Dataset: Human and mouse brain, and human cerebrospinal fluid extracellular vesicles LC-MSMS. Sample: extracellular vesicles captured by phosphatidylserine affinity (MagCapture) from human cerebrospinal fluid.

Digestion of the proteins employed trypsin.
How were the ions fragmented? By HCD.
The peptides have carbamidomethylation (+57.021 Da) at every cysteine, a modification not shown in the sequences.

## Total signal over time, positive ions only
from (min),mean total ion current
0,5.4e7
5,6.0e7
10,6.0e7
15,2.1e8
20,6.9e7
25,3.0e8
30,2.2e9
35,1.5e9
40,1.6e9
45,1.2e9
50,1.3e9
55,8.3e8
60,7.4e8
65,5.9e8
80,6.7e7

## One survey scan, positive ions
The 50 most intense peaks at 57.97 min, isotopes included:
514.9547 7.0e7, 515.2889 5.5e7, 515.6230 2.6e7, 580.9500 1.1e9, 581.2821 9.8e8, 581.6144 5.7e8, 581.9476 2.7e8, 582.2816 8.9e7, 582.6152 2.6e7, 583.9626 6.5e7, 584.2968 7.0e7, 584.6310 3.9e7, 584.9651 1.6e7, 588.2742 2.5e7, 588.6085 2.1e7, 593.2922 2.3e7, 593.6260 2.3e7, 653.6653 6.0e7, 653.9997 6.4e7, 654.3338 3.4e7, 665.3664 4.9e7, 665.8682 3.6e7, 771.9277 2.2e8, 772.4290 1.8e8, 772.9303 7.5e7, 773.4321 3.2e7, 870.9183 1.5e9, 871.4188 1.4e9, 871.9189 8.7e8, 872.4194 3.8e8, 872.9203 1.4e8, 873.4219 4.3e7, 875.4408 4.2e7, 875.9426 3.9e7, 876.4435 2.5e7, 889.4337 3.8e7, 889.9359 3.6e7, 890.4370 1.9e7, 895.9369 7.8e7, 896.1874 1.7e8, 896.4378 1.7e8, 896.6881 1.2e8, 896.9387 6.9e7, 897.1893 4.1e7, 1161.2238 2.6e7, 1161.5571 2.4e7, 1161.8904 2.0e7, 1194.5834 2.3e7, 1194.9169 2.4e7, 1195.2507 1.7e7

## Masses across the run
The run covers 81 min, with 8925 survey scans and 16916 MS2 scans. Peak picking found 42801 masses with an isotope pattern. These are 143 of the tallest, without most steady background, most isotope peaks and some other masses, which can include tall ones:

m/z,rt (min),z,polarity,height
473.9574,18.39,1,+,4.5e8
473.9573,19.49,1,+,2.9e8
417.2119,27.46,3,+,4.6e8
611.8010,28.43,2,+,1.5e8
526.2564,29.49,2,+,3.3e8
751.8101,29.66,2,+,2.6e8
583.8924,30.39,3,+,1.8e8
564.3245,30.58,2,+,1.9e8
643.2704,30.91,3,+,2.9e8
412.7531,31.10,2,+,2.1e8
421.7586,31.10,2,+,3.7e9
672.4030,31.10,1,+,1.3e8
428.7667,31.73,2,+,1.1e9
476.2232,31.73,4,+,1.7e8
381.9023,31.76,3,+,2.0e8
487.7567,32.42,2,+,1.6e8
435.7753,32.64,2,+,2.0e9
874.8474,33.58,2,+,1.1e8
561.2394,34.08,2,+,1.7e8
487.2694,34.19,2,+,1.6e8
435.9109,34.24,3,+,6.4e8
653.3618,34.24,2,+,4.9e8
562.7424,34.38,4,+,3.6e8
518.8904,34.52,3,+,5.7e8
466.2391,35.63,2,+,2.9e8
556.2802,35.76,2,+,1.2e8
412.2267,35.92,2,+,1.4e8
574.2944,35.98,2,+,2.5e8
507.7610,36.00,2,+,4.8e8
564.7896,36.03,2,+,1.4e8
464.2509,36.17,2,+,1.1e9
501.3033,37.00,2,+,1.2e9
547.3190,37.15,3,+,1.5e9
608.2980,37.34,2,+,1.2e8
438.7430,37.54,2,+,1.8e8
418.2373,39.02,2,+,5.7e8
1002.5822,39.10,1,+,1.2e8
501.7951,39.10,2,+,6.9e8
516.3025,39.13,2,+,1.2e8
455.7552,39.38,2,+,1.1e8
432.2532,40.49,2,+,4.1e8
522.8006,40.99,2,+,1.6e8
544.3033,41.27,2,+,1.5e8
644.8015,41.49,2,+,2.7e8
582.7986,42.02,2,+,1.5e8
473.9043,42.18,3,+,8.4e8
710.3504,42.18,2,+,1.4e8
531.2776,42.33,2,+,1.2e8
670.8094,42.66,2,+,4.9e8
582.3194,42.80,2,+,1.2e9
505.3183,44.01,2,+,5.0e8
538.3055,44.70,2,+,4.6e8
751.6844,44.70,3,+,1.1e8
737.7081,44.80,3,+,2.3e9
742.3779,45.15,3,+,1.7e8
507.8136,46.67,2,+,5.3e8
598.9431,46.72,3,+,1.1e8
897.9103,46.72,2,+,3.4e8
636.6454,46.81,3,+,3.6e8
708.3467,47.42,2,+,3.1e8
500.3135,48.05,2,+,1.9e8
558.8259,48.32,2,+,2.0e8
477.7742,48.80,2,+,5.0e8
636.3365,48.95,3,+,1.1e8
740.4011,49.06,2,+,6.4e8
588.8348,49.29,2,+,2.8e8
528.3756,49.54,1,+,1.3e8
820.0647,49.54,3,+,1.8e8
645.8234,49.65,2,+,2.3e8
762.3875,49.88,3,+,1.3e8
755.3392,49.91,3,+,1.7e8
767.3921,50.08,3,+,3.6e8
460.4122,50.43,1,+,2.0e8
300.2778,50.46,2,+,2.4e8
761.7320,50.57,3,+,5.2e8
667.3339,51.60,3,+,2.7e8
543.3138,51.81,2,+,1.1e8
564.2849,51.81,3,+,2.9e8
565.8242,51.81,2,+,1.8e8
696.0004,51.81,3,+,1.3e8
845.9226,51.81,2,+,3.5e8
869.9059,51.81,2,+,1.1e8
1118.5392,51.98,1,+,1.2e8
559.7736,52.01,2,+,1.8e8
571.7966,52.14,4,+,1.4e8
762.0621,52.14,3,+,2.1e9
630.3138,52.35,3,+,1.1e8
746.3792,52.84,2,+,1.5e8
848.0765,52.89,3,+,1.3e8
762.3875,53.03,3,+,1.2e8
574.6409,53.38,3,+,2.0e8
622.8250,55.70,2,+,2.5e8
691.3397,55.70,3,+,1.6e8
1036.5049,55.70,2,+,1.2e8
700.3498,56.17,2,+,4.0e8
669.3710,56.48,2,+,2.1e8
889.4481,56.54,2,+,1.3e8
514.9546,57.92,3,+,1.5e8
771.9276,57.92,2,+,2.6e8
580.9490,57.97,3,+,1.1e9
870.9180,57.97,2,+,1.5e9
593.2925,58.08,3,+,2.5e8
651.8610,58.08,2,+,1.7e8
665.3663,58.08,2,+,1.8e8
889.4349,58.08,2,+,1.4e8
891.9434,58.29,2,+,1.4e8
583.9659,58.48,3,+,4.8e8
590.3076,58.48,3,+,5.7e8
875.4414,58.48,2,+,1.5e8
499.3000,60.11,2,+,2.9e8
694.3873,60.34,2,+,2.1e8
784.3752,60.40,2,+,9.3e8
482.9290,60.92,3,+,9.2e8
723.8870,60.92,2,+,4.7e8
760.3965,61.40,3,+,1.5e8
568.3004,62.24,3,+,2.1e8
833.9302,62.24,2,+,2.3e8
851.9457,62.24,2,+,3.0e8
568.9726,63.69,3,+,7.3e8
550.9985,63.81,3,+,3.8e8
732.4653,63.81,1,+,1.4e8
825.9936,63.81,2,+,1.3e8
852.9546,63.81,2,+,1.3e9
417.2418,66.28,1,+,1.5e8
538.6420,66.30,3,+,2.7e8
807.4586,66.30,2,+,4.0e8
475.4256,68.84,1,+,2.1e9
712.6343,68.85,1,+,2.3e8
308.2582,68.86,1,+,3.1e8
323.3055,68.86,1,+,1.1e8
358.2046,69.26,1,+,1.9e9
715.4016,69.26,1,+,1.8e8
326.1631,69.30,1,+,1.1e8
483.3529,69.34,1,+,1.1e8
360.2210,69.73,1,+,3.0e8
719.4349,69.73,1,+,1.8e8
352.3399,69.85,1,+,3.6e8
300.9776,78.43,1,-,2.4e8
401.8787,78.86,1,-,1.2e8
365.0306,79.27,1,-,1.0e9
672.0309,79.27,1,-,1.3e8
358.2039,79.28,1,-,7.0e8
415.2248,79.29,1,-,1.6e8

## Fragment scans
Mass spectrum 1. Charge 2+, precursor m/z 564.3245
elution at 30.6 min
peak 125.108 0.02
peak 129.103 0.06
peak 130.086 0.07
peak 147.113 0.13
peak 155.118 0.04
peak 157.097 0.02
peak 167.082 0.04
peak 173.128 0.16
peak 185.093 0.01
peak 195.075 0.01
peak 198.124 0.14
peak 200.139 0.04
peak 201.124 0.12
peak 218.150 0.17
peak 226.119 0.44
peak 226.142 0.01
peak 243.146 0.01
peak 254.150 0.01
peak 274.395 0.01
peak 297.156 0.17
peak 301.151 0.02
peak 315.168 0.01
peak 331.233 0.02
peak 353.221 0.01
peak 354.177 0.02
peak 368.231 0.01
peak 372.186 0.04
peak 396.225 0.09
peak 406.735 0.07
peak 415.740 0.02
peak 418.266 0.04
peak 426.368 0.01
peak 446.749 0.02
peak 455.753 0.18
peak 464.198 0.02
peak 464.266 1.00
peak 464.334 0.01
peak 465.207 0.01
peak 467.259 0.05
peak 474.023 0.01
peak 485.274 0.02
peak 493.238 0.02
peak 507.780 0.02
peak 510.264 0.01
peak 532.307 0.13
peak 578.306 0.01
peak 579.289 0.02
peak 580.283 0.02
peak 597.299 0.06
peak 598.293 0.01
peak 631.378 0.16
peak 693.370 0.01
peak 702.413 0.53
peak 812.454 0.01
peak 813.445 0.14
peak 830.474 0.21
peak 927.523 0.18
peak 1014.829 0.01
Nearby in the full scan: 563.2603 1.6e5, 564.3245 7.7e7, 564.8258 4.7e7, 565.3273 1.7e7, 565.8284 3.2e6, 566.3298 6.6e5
Annotation: 129.103 y1-H2O, 130.086 y1-NH3, 147.113 y1, 157.097 int. SP-CO, 167.082 int. SP-H2O, 173.128 a2, 185.093 int. SP, 198.124 int. PQ-CO, 200.139 y2-H2O, 201.124 b2, 218.150 y2, 226.119 int. PQ, 297.156 int. PQA, 301.151 int. VNS, 315.168 int. NSI, 331.233 y3, 372.186 int. AVNS, 396.225 int. PQAV, 406.735 y8-H2O++, 415.740 y8++, 418.266 y4, 455.753 y9-NH3++, 464.266 y9++, 507.780 y10++, 510.264 int. PQAVN, 532.307 y5, 597.299 int. PQAVNS, 631.378 y6, 702.413 y7, 812.454 y8-H2O, 813.445 y8-NH3, 830.474 y8, 927.523 y9
Proposed peptide: LSPQAVNSIAK 0.99
Protein: Sorcin (SRI, P30626)

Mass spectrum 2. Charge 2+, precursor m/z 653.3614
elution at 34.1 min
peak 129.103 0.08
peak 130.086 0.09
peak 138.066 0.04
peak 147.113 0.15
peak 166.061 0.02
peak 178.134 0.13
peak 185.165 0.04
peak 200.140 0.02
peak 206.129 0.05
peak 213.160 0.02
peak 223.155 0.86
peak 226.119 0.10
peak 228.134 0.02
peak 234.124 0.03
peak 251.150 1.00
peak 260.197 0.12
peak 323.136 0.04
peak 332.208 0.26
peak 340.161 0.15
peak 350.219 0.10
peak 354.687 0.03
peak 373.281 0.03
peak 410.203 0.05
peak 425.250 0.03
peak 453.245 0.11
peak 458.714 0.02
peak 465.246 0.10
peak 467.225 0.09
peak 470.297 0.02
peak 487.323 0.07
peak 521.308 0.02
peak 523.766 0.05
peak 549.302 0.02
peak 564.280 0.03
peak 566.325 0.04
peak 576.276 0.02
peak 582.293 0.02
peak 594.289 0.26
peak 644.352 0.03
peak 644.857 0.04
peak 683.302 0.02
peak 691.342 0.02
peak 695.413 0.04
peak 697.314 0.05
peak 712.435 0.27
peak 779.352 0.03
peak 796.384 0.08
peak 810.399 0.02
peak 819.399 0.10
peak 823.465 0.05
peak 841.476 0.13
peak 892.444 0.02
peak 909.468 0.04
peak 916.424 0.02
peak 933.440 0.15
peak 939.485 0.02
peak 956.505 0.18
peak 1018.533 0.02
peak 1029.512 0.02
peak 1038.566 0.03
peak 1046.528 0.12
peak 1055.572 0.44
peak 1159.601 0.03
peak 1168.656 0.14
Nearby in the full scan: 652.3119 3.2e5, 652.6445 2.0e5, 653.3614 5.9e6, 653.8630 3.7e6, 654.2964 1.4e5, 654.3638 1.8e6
Annotation: 129.103 y1-H2O, 130.086 y1-NH3, 147.113 y1, 185.165 int. LV-CO, 200.140 int. NL-CO, 213.160 int. LV, 223.155 a2, 226.119 int. PQ, 228.134 int. NL, 251.150 b2, 260.197 y2, 332.208 b3-H2O, 340.161 int. PQN, 350.219 b3, 373.281 y3, 410.203 b7++, 453.245 int. PQNL, 458.714 b8-NH3++, 465.246 b4, 467.225 b8++, 470.297 y4-NH3, 487.323 y4, 523.766 b9++, 576.276 b5-H2O, 594.289 b5, 644.352 parent-H2O++, 644.857 parent-H2O++ iso1, 691.342 b6, 695.413 y6-NH3, 712.435 y6, 819.399 b7, 823.465 y7-H2O, 841.476 y7, 916.424 b8-NH3, 933.440 b8, 939.485 y8-NH3, 956.505 y8, 1018.533 a9, 1046.528 b9, 1055.572 y9, 1159.601 b10, 1168.656 y10
Proposed peptide: HLVDEPQNLIK 0.99
Protein: Albumin (ALB, P02769, Bos taurus), a common contaminant

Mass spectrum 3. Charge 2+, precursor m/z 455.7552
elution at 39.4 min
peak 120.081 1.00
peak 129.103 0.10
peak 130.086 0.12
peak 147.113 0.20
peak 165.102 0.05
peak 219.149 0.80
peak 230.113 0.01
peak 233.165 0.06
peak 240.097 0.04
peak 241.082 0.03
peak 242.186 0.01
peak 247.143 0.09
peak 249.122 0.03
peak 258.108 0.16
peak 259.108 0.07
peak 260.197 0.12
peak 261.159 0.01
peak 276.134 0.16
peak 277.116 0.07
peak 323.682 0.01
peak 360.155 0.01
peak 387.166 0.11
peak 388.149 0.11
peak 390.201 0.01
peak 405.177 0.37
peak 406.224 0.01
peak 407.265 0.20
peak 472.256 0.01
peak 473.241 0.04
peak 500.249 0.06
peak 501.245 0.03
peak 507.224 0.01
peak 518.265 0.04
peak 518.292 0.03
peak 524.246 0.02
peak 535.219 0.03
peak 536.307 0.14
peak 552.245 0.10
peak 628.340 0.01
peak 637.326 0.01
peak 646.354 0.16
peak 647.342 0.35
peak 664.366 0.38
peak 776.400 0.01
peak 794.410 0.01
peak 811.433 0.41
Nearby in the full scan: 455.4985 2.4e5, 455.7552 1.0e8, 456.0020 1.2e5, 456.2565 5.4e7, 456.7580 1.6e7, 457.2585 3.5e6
Annotation: 120.081 Imm-F, 129.103 y1-H2O, 130.086 y1-NH3, 147.113 y1, 219.149 a2, 230.113 int. QE-CO, 233.165 int. FI-CO, 240.097 int. QE-H2O, 242.186 y2-H2O, 247.143 b2, 249.122 int. EF-CO, 258.108 int. QE, 259.108 int. EF-H2O, 260.197 y2, 261.159 int. FI, 276.134 int. FQ, 277.116 int. EF, 323.682 y5-H2O++, 387.166 int. FQE-H2O, 390.201 int. EFI, 405.177 int. FQE, 406.224 y6++, 407.265 y3, 518.292 y4-H2O, 536.307 y4, 552.245 int. FQEF, 646.354 y5-H2O, 647.342 y5-NH3, 664.366 y5, 794.410 y6-NH3, 811.433 y6
Proposed peptide: VFQEFIK 0.99
Protein: Annexin A6 (ANXA6, P08133)

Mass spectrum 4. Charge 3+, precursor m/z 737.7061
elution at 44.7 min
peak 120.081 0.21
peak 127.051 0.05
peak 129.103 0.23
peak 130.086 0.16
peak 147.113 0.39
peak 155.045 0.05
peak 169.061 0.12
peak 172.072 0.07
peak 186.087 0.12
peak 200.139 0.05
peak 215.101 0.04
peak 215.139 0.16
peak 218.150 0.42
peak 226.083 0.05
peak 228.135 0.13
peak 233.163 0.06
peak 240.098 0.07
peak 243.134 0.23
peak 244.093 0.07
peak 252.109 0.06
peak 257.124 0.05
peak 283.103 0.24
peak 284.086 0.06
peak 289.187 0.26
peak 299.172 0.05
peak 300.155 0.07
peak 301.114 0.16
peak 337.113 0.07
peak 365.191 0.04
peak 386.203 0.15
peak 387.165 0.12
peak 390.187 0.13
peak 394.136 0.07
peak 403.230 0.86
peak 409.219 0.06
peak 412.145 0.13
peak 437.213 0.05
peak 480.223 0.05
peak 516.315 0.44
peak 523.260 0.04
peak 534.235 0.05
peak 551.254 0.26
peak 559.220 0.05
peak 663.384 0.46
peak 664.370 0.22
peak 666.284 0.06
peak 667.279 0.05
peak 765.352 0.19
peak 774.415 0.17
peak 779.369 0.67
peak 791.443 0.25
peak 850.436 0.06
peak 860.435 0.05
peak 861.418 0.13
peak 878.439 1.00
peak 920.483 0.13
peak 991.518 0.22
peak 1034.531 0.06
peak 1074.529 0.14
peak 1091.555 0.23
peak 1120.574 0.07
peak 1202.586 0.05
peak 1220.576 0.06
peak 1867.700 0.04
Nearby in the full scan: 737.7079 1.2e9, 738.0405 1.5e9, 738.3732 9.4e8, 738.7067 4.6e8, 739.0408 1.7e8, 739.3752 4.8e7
Annotation: 120.081 Imm-F, 129.103 y1-H2O, 130.086 y1-NH3, 147.113 y1, 172.072 int. GN, 186.087 int. NA, 200.139 y2-H2O, 215.101 int. DV, 215.139 int. LE-CO, 218.150 y2, 226.083 int. NE-H2O, 228.135 int. NI, 243.134 int. LE, 244.093 int. NE, 252.109 int. HN, 257.124 int. NAA, 283.103 int. EGN-H2O, 289.187 y3, 299.172 int. INA, 300.155 b3, 301.114 int. EGN, 365.191 int. HNI, 386.203 y4-NH3, 390.187 b7++, 403.230 y4, 409.219 a4, 437.213 b4, 480.223 int. HNID, 516.315 y5, 523.260 a5, 534.235 b5-NH3, 551.254 b5, 663.384 y6, 774.415 y7-NH3, 779.369 b7, 791.443 y7, 860.435 b8-H2O, 861.418 b8-NH3, 878.439 b8, 920.483 y8, 991.518 b9, 1034.531 y9, 1074.529 y10-NH3, 1091.555 y10, 1120.574 b10, 1202.586 y11-H2O, 1220.576 y11
Proposed peptide: LGEHNIDVLEGNEQFINAAK 0.99
Protein: Trypsin (P00761, Sus scrofa), a common contaminant

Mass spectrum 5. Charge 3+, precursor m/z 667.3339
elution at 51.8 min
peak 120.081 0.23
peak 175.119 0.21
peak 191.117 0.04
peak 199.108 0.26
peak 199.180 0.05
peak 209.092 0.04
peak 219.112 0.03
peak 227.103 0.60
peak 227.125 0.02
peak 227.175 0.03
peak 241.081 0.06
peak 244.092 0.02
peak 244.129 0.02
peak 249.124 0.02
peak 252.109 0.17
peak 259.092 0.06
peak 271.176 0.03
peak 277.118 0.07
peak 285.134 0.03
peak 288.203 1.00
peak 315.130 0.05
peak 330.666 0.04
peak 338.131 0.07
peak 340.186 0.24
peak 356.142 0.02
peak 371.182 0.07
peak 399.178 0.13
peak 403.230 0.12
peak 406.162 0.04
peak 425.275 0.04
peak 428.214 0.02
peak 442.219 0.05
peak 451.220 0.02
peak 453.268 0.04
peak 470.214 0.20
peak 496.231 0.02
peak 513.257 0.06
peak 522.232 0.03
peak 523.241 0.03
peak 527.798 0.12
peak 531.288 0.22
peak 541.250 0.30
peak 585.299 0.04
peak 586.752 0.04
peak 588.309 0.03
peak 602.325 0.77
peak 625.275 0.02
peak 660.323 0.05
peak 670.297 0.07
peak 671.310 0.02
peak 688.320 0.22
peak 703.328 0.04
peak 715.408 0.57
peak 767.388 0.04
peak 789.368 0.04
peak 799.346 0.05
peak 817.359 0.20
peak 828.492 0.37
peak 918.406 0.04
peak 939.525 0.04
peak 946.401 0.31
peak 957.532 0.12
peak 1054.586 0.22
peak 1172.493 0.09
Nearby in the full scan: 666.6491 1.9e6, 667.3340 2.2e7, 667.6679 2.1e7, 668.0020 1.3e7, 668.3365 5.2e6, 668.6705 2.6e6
Annotation: 120.081 Imm-F, 175.119 y1, 191.117 int. FA-CO, 199.108 int. EP-CO, 199.180 int. LL-CO, 209.092 int. EP-H2O, 219.112 int. FA, 227.103 int. EP, 227.175 int. LL, 241.081 int. EE-H2O, 244.092 int. QD, 249.124 int. FE-CO, 252.109 b3, 259.092 int. EE, 271.176 y2-NH3, 277.118 int. FE, 285.134 int. HF, 288.203 y2, 315.130 int. AQD, 338.131 int. EEP-H2O, 340.186 int. PEL, 356.142 int. EEP, 371.182 a4, 399.178 b4, 403.230 y3, 406.162 int. FEE, 428.214 int. LAQD, 442.219 a5, 453.268 int. PELL, 470.214 b5, 513.257 a6, 522.232 b10++, 523.241 b6-H2O, 527.798 y9++, 531.288 y4, 541.250 b6, 585.299 y5-NH3, 586.752 b11++, 602.325 y5, 660.323 a7, 688.320 b7, 715.408 y6, 789.368 a8, 799.346 b8-H2O, 817.359 b8, 828.492 y7, 918.406 a9, 939.525 y8-H2O, 946.401 b9, 957.532 y8, 1054.586 y9, 1172.493 b11
Proposed peptide: GGHFAAFEEPELLAQDIR 0.99
Protein: Epoxide hydrolase 1 (EPHX1, P07099)

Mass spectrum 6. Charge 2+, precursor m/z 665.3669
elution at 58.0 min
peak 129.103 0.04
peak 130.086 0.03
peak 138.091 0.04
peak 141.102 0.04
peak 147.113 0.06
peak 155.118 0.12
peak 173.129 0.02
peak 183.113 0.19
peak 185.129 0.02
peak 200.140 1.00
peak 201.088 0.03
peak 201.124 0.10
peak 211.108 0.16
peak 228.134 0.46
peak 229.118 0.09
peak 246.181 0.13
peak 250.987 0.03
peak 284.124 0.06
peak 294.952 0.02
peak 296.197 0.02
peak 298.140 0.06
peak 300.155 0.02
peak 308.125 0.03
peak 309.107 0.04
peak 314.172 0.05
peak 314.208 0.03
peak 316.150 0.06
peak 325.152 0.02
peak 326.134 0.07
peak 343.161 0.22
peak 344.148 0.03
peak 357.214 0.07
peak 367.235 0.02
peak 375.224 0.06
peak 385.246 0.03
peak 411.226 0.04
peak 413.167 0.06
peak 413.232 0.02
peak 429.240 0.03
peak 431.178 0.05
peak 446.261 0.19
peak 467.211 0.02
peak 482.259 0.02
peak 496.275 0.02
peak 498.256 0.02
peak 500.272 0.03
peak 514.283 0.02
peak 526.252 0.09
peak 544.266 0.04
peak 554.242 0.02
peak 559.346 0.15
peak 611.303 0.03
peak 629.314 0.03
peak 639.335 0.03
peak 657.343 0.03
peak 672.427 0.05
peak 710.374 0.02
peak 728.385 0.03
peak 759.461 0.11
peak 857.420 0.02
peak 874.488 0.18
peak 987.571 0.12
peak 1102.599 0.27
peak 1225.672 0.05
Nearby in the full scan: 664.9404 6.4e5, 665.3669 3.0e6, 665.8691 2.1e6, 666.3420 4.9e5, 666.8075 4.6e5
Annotation: 129.103 y1-H2O, 130.086 y1-NH3, 147.113 y1, 173.129 int. SI-CO, 183.113 int. SI-H2O, 185.129 int. IA, 200.140 a2, 201.088 int. AE, 201.124 int. SI, 211.108 b2-NH3, 228.134 b2, 229.118 int. LD, 246.181 y2, 296.197 int. SII-H2O, 298.140 int. LDS-H2O, 300.155 int. AEV, 314.172 int. IAE, 314.208 int. SII, 316.150 int. LDS, 325.152 b3-H2O, 326.134 b3-NH3, 343.161 b3, 344.148 int. DLD, 357.214 y3-H2O, 375.224 y3, 385.246 int. SIIA, 431.178 int. DLDS, 446.261 y4, 554.242 b5-NH3, 559.346 y5, 672.427 y6, 759.461 y7, 874.488 y8, 987.571 y9, 1102.599 y10
Proposed peptide: NLDLDSIIAEVK 0.99
Protein: Keratin, type II cytoskeletal 2 epidermal (KRT2, P35908) (or a close relative), a common contaminant

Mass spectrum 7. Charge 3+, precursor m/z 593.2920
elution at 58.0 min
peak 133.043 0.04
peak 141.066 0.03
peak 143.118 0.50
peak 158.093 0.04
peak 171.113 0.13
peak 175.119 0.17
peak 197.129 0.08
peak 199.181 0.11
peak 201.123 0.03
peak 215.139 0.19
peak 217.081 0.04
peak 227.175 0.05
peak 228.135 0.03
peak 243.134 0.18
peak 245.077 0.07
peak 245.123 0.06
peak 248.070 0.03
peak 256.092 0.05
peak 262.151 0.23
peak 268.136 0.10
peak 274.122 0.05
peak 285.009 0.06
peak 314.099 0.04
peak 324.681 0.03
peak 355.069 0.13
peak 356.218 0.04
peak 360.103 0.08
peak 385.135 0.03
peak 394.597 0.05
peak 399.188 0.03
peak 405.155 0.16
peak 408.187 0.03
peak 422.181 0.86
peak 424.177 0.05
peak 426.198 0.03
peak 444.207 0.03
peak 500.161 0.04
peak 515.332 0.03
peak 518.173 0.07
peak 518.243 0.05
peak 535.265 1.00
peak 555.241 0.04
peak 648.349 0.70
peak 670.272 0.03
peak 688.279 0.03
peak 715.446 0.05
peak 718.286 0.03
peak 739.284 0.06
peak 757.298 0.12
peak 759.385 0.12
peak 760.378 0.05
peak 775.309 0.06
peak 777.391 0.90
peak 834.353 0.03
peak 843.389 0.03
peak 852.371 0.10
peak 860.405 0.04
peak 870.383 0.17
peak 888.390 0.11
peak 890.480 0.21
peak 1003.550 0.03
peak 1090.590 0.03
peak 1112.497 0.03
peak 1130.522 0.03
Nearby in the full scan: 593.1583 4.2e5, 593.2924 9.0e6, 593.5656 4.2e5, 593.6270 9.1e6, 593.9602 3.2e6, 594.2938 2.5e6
Annotation: 133.043 Imm-C(cam), 143.118 a2, 158.093 y1-NH3, 171.113 b2, 175.119 y1, 199.181 int. LI-CO, 201.123 int. SL, 215.139 int. IE-CO, 217.081 int. TD, 227.175 int. LI, 228.135 b3, 243.134 int. IE, 245.077 int. DE, 245.123 y2-NH3, 248.070 int. CS, 262.151 y2, 268.136 y4++, 274.122 int. IC, 324.681 y5++, 356.218 int. LIE, 360.103 int. DED, 405.155 y3-NH3, 422.181 y3, 426.198 b5-H2O, 444.207 b5, 518.243 y4-NH3, 535.265 y4, 555.241 b6-H2O, 648.349 y5, 670.272 b7-H2O, 688.279 b7, 757.298 b8-H2O, 759.385 y6-H2O, 775.309 b8, 777.391 y6, 870.383 b9-H2O, 888.390 b9, 890.480 y7, 1003.550 y8, 1090.590 y9, 1130.522 b11
Proposed peptide: GLGTDEDSLIEIICSR 0.99
Protein: Annexin A2 (ANXA2, P07355) (or a close relative)

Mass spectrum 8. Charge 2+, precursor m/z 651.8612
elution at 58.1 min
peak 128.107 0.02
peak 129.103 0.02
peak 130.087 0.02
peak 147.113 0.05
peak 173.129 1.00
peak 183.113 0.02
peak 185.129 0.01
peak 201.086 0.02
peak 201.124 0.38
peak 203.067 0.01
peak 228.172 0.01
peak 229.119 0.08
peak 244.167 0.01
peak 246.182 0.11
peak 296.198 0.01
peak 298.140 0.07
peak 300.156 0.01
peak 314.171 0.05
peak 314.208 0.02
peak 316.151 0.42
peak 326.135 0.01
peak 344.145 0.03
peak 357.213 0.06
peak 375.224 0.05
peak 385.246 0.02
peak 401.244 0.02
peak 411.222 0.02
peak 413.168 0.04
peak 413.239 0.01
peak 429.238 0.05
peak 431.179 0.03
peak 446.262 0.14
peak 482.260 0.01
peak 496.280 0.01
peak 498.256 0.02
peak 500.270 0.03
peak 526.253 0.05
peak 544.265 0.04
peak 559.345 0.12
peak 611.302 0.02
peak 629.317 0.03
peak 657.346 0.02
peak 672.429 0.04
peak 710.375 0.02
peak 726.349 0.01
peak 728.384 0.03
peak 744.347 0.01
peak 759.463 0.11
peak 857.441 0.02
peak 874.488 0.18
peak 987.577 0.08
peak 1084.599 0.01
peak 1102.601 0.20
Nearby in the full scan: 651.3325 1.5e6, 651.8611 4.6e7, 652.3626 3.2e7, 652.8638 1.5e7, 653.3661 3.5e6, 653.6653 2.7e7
Annotation: 129.103 y1-H2O, 130.087 y1-NH3, 147.113 y1, 173.129 a2, 183.113 b2-H2O, 185.129 int. IA, 201.086 int. AE, 201.124 b2, 203.067 int. DS, 228.172 y2-H2O, 229.119 int. LD, 246.182 y2, 296.198 int. SII-H2O, 298.140 b3-H2O, 300.156 int. AEV, 314.171 int. IAE, 314.208 int. SII, 316.151 b3, 344.145 int. DLD, 357.213 y3-H2O, 375.224 y3, 385.246 int. SIIA, 411.222 b4-H2O, 413.239 int. IAEV, 429.238 b4, 431.179 int. DLDS, 446.262 y4, 526.253 b5-H2O, 544.265 b5, 559.345 y5, 672.429 y6, 759.463 y7, 874.488 y8, 987.577 y9, 1084.599 y10-H2O, 1102.601 y10
Proposed peptide: SLDLDSIIAEVK 0.99
Protein: Keratin, type II cytoskeletal 1 (KRT1, P04264) (or a close relative), a common contaminant

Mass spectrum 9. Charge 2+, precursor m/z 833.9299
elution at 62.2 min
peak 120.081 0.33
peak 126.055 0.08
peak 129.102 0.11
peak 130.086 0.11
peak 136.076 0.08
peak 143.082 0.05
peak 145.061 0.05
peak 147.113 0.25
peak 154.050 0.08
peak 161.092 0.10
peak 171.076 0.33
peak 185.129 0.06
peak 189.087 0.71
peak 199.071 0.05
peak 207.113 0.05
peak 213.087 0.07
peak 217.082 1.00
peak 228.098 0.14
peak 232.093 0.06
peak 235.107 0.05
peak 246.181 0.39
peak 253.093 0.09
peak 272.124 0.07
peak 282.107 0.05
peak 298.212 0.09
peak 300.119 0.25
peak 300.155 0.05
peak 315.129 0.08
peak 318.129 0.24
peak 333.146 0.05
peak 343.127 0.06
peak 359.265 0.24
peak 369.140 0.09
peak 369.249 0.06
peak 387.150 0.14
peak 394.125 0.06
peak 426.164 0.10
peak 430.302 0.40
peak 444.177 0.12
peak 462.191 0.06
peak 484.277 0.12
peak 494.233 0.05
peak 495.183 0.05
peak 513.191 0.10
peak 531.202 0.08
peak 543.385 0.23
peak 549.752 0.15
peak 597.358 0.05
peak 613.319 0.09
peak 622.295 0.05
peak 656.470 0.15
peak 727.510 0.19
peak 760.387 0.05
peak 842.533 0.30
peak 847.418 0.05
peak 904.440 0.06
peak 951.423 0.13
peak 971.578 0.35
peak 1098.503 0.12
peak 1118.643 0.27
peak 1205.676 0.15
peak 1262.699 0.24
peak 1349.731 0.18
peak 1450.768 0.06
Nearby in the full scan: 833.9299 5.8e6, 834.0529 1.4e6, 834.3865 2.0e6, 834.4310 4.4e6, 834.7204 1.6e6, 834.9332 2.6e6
Annotation: 120.081 Imm-F, 129.102 y1-H2O, 130.086 y1-NH3, 145.061 int. SG, 147.113 y1, 185.129 int. AL, 189.087 a2, 199.071 b2-H2O, 207.113 int. SF-CO, 217.082 b2, 232.093 int. SGS, 235.107 int. SF, 246.181 y2, 298.212 int. ALL, 300.119 b3-H2O, 300.155 int. DAL, 318.129 b3, 359.265 y3, 369.249 int. ALLA, 387.150 b4-H2O, 430.302 y4, 531.202 b6-H2O, 543.385 y5, 656.470 y6, 727.510 y7, 842.533 y8, 971.578 y9, 1118.643 y10, 1205.676 y11, 1262.699 y12, 1349.731 y13, 1450.768 y14
Proposed peptide: SETSGSFEDALLAIVK 0.99
Protein: Annexin A4 (ANXA4, P09525)

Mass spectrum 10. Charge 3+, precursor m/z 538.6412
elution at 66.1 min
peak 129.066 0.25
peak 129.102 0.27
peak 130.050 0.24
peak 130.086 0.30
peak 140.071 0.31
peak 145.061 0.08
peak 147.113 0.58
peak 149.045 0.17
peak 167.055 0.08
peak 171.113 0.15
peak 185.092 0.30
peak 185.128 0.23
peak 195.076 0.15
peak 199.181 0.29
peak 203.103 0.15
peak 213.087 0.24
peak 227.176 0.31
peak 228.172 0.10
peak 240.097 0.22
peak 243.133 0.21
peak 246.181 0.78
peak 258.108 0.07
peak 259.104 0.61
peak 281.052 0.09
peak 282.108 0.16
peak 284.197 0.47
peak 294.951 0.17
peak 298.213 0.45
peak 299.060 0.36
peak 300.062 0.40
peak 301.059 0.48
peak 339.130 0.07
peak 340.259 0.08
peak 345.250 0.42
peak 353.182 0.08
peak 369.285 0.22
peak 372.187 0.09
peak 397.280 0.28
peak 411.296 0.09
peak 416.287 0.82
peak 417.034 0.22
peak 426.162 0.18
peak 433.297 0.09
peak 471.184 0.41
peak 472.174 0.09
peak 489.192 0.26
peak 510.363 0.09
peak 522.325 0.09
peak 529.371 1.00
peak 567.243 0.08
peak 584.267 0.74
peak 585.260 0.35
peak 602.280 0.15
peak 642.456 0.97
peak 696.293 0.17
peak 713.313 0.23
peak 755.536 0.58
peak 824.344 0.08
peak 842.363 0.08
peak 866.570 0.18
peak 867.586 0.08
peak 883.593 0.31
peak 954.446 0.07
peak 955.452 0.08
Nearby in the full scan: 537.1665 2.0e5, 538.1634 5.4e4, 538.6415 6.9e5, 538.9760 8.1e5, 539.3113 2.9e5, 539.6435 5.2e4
Annotation: 129.102 y1-H2O, 130.086 y1-NH3, 145.061 int. SG, 147.113 y1, 171.113 int. AV, 185.128 int. LA, 199.181 int. LL-CO, 203.103 a2, 213.087 b2-H2O, 227.176 int. LL, 228.172 y2-H2O, 240.097 int. EQ-H2O, 243.133 int. LE, 246.181 y2, 258.108 int. EQ, 259.104 int. SGN, 284.197 int. LAV, 298.213 int. LLA, 340.259 int. LLL, 345.250 y3, 372.187 int. SGNL, 397.280 int. LLAV, 411.296 int. LLLA, 416.287 y4, 471.184 b5-H2O, 472.174 b5-NH3, 489.192 b5, 529.371 y5, 584.267 b6-H2O, 602.280 b6, 642.456 y6, 713.313 b7-H2O, 755.536 y7, 842.363 b8-NH3, 866.570 y8-NH3, 883.593 y8, 954.446 b9-H2O, 955.452 b9-H2O iso1
Proposed peptide: ETSGNLEQLLLAVVK 0.99
Protein: Annexin A5 (ANXA5, P08758)

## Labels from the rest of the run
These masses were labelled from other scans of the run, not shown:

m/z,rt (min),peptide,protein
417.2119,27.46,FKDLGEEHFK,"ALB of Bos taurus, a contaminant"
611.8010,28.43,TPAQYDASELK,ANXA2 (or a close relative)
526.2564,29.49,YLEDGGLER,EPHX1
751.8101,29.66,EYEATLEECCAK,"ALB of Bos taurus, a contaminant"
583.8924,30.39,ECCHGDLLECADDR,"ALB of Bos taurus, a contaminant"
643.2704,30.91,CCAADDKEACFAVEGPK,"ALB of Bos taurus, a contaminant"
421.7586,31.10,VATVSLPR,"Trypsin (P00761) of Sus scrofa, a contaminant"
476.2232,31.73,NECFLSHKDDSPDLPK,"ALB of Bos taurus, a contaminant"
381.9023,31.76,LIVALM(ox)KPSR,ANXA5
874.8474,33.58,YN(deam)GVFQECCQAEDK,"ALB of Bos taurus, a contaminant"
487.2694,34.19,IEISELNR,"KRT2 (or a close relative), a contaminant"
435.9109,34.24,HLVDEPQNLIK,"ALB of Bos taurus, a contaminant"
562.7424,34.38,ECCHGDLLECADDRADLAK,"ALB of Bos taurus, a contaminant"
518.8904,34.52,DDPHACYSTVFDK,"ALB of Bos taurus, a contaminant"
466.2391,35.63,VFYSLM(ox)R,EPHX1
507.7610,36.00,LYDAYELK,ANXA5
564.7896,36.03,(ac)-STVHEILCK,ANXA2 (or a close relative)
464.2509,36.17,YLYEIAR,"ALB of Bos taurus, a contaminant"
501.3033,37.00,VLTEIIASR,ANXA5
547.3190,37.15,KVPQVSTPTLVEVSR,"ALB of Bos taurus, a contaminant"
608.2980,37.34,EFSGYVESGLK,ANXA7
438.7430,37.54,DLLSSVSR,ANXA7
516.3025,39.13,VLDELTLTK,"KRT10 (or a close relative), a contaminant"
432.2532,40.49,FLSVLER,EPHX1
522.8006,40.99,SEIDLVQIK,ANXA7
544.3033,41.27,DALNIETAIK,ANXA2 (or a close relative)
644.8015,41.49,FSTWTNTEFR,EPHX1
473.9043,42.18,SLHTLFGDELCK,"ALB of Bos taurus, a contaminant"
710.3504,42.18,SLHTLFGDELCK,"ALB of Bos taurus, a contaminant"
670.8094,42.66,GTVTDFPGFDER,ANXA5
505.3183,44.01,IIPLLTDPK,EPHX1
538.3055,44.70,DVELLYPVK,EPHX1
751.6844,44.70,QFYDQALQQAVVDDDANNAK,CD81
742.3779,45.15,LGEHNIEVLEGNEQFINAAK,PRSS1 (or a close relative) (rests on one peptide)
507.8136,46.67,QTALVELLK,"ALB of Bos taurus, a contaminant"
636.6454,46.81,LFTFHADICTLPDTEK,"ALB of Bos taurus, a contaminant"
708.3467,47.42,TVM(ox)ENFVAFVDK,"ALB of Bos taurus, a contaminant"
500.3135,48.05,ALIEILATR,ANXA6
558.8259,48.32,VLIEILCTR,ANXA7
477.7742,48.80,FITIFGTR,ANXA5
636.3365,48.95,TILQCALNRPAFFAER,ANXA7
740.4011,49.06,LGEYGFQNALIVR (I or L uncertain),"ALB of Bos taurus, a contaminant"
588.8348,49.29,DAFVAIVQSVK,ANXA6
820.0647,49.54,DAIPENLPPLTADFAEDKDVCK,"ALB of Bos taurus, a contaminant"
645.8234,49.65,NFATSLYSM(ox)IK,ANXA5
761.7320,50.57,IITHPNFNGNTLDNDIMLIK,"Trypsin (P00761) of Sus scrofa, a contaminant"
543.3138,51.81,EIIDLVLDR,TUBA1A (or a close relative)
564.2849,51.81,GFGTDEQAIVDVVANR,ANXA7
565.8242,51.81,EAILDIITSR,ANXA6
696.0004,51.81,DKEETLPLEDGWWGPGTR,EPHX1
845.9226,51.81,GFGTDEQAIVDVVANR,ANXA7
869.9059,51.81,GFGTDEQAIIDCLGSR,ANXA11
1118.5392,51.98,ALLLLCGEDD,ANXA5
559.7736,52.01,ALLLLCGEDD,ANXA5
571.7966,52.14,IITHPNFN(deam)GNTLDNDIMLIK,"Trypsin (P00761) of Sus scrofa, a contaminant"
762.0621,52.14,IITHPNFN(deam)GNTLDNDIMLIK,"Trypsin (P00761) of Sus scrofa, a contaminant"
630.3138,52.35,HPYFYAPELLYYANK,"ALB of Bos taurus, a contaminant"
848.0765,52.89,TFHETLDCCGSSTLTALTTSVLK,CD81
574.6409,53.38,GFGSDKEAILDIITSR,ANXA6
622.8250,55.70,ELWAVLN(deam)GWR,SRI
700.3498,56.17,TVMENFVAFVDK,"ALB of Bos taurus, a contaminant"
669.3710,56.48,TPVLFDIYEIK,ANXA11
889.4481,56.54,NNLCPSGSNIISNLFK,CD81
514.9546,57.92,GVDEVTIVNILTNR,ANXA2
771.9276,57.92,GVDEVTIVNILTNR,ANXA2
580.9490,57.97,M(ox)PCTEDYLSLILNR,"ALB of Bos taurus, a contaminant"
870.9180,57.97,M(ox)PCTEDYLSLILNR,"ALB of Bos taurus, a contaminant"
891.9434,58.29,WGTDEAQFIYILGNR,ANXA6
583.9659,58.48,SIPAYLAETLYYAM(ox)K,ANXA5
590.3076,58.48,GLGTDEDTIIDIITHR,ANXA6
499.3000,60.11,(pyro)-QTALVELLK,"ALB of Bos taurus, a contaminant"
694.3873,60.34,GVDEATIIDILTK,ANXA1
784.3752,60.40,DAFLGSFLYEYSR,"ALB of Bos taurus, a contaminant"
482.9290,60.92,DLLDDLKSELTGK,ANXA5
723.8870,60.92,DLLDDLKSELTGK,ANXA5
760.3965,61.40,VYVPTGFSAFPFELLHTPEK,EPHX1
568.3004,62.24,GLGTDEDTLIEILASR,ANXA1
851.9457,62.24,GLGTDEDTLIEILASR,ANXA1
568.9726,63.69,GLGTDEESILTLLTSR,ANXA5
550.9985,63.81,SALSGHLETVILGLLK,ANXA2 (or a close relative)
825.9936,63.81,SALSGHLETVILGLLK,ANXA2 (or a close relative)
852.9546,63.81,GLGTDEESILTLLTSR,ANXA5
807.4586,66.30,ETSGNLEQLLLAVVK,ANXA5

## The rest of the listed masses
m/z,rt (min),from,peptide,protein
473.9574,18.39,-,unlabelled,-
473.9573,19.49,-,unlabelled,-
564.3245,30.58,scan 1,LSPQAVNSIAK,SRI
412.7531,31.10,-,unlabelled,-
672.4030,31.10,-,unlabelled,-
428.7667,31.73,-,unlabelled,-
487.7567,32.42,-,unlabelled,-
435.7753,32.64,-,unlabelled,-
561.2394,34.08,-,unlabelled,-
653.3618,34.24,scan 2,HLVDEPQNLIK,"ALB of Bos taurus, a contaminant"
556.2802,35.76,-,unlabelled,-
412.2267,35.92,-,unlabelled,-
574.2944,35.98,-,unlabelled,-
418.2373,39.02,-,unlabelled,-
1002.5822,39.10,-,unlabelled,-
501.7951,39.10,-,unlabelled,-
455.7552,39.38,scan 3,VFQEFIK,ANXA6
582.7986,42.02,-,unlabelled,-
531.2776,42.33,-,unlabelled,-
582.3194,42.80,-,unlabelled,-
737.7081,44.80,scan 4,LGEHNIDVLEGNEQFINAAK,"Trypsin (P00761) of Sus scrofa, a contaminant"
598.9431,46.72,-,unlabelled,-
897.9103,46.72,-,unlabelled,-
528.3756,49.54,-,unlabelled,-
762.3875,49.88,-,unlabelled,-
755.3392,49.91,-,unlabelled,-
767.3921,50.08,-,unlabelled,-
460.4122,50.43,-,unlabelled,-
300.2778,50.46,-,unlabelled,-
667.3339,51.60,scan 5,GGHFAAFEEPELLAQDIR,EPHX1
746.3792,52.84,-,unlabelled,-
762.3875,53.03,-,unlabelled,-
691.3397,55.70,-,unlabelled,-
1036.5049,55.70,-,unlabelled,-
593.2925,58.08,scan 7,GLGTDEDSLIEIICSR,ANXA2 (or a close relative)
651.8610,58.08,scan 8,SLDLDSIIAEVK,"KRT1 (or a close relative), a contaminant"
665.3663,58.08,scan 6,NLDLDSIIAEVK,"KRT2 (or a close relative), a contaminant"
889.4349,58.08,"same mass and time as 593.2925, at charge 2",GLGTDEDSLIEIICSR,ANXA2 (or a close relative)
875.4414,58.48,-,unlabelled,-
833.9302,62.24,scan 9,SETSGSFEDALLAIVK,ANXA4
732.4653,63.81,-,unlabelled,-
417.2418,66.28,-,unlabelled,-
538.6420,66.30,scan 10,ETSGNLEQLLLAVVK,ANXA5
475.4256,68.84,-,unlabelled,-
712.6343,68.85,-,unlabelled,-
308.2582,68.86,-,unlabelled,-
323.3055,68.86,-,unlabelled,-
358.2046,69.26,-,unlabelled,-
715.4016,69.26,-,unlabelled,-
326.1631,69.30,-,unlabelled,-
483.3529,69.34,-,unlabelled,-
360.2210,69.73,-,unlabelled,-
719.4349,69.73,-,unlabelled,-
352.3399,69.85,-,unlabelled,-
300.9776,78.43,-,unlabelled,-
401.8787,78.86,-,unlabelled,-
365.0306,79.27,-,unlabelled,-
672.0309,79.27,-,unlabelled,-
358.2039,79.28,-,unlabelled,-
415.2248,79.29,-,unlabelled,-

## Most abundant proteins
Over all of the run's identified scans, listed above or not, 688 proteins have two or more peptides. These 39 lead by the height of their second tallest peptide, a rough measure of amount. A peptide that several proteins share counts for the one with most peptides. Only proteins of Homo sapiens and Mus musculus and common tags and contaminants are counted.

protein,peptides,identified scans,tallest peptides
"Trypsin (P00761, Sus scrofa), a common contaminant",24,64,3.7e9 2.3e9 5.2e8
"Albumin (ALB, P02769, Bos taurus), a common contaminant",86,344,1.5e9 1.5e9 1.1e9
"Annexin A5 (ANXA5, P08758)",42,129,1.3e9 1.2e9 9.2e8
"Epoxide hydrolase 1 (EPHX1, P07099)",44,105,5.0e8 4.6e8 4.1e8
"Annexin A6 (ANXA6, P08133)",46,112,5.7e8 3.9e8 2.8e8
"Annexin A2 (ANXA2, P07355)",27,75,3.8e8 3.2e8 2.6e8
"Annexin A1 (ANXA1, P04083)",26,65,3.0e8 2.1e8 9.5e7
"Annexin A7 (ANXA7, P20073)",17,49,3.5e8 2.0e8 1.8e8
"Sorcin (SRI, P30626)",10,31,2.5e8 1.9e8 5.6e7
"Keratin, type II cytoskeletal 2 epidermal (KRT2, P35908), a common contaminant",28,44,1.8e8 1.6e8 9.1e7
"CD81 antigen (CD81, P60033)",8,21,1.3e8 1.3e8 1.1e8
"Annexin A11 (ANXA11, P50995)",20,54,2.1e8 1.1e8 7.9e7
"Keratin, type I cytoskeletal 10 (KRT10, P13645), a common contaminant",25,52,1.2e8 9.3e7 4.5e7
"Heat shock protein HSP 90-alpha (HSP90AA1, P07900)",36,74,1.0e8 7.8e7 5.4e7
"Sodium/potassium-transporting ATPase subunit alpha-2 (ATP1A2, P50993)",36,82,8.0e7 7.2e7 5.6e7
"Annexin A4 (ANXA4, P09525)",20,34,2.3e8 7.1e7 5.2e7
"Keratin, type II cytoskeletal 1 (KRT1, P04264), a common contaminant",20,46,1.7e8 7.0e7 6.3e7
"Glycerophosphocholine cholinephosphodiesterase ENPP6 (ENPP6, Q6UWR7)",16,41,7.9e7 6.9e7 6.0e7
"Vimentin (VIM, P08670)",32,56,9.4e7 6.3e7 4.5e7
"Copine-6 (CPNE6, O95741)",21,37,7.2e7 6.1e7 1.5e7
"Apolipoprotein A-I (APOA1, P02647)",17,28,6.0e7 5.6e7 2.7e7
"Guanine nucleotide-binding protein G(I)/G(S)/G(T) subunit beta-1 (GNB1, P62873)",10,22,7.8e7 5.4e7 4.7e7
"Guanine nucleotide-binding protein G(i) subunit alpha-2 (GNAI2, P04899)",16,34,1.5e8 4.7e7 2.1e7
"CD9 antigen (CD9, P21926)",6,11,9.2e7 4.3e7 2.9e7
"Tubulin alpha-1A chain (TUBA1A, Q71U36) (or a close relative)",16,30,1.1e8 3.9e7 3.2e7
"Lactadherin (MFGE8, Q08431)",15,30,4.2e7 3.6e7 3.6e7
"Guanine nucleotide-binding protein G(o) subunit alpha (GNAO1, P09471)",10,20,4.5e7 3.5e7 2.4e7
"Neuronal membrane glycoprotein M6-a (GPM6A, P51674)",5,6,5.4e7 3.5e7 3.0e7
"Apolipoprotein E (APOE, P02649)",17,36,3.4e7 3.2e7 1.8e7
"Copine-3 (CPNE3, O75131)",17,27,4.8e7 3.2e7 2.9e7
"Choline transporter-like protein 2 (SLC44A2, Q8IWA5)",18,25,3.5e7 3.2e7 3.1e7
"Keratin, type I cytoskeletal 9 (KRT9, P35527), a common contaminant",17,26,6.3e7 3.1e7 2.9e7
"Albumin (ALB, P02768)",23,31,6.7e7 3.0e7 1.4e7
"Cellular retinoic acid-binding protein 1 (CRABP1, P29762)",10,15,4.6e7 2.9e7 2.4e7
"S-adenosylhomocysteine hydrolase-like protein 1 (AHCYL1, O43865)",19,28,2.9e7 2.5e7 2.4e7
"Amino acid transporter heavy chain SLC3A2 (SLC3A2, P08195)",15,21,3.5e7 2.4e7 1.1e7
"Sodium/potassium-transporting ATPase subunit beta-3 (ATP1B3, P54709)",12,20,3.6e7 2.4e7 2.4e7
"Programmed cell death protein 6 (PDCD6, O75340)",8,13,3.3e7 2.4e7 2.3e7
"Protein kinase C alpha type (PRKCA, P17252)",21,29,5.6e7 2.3e7 1.3e7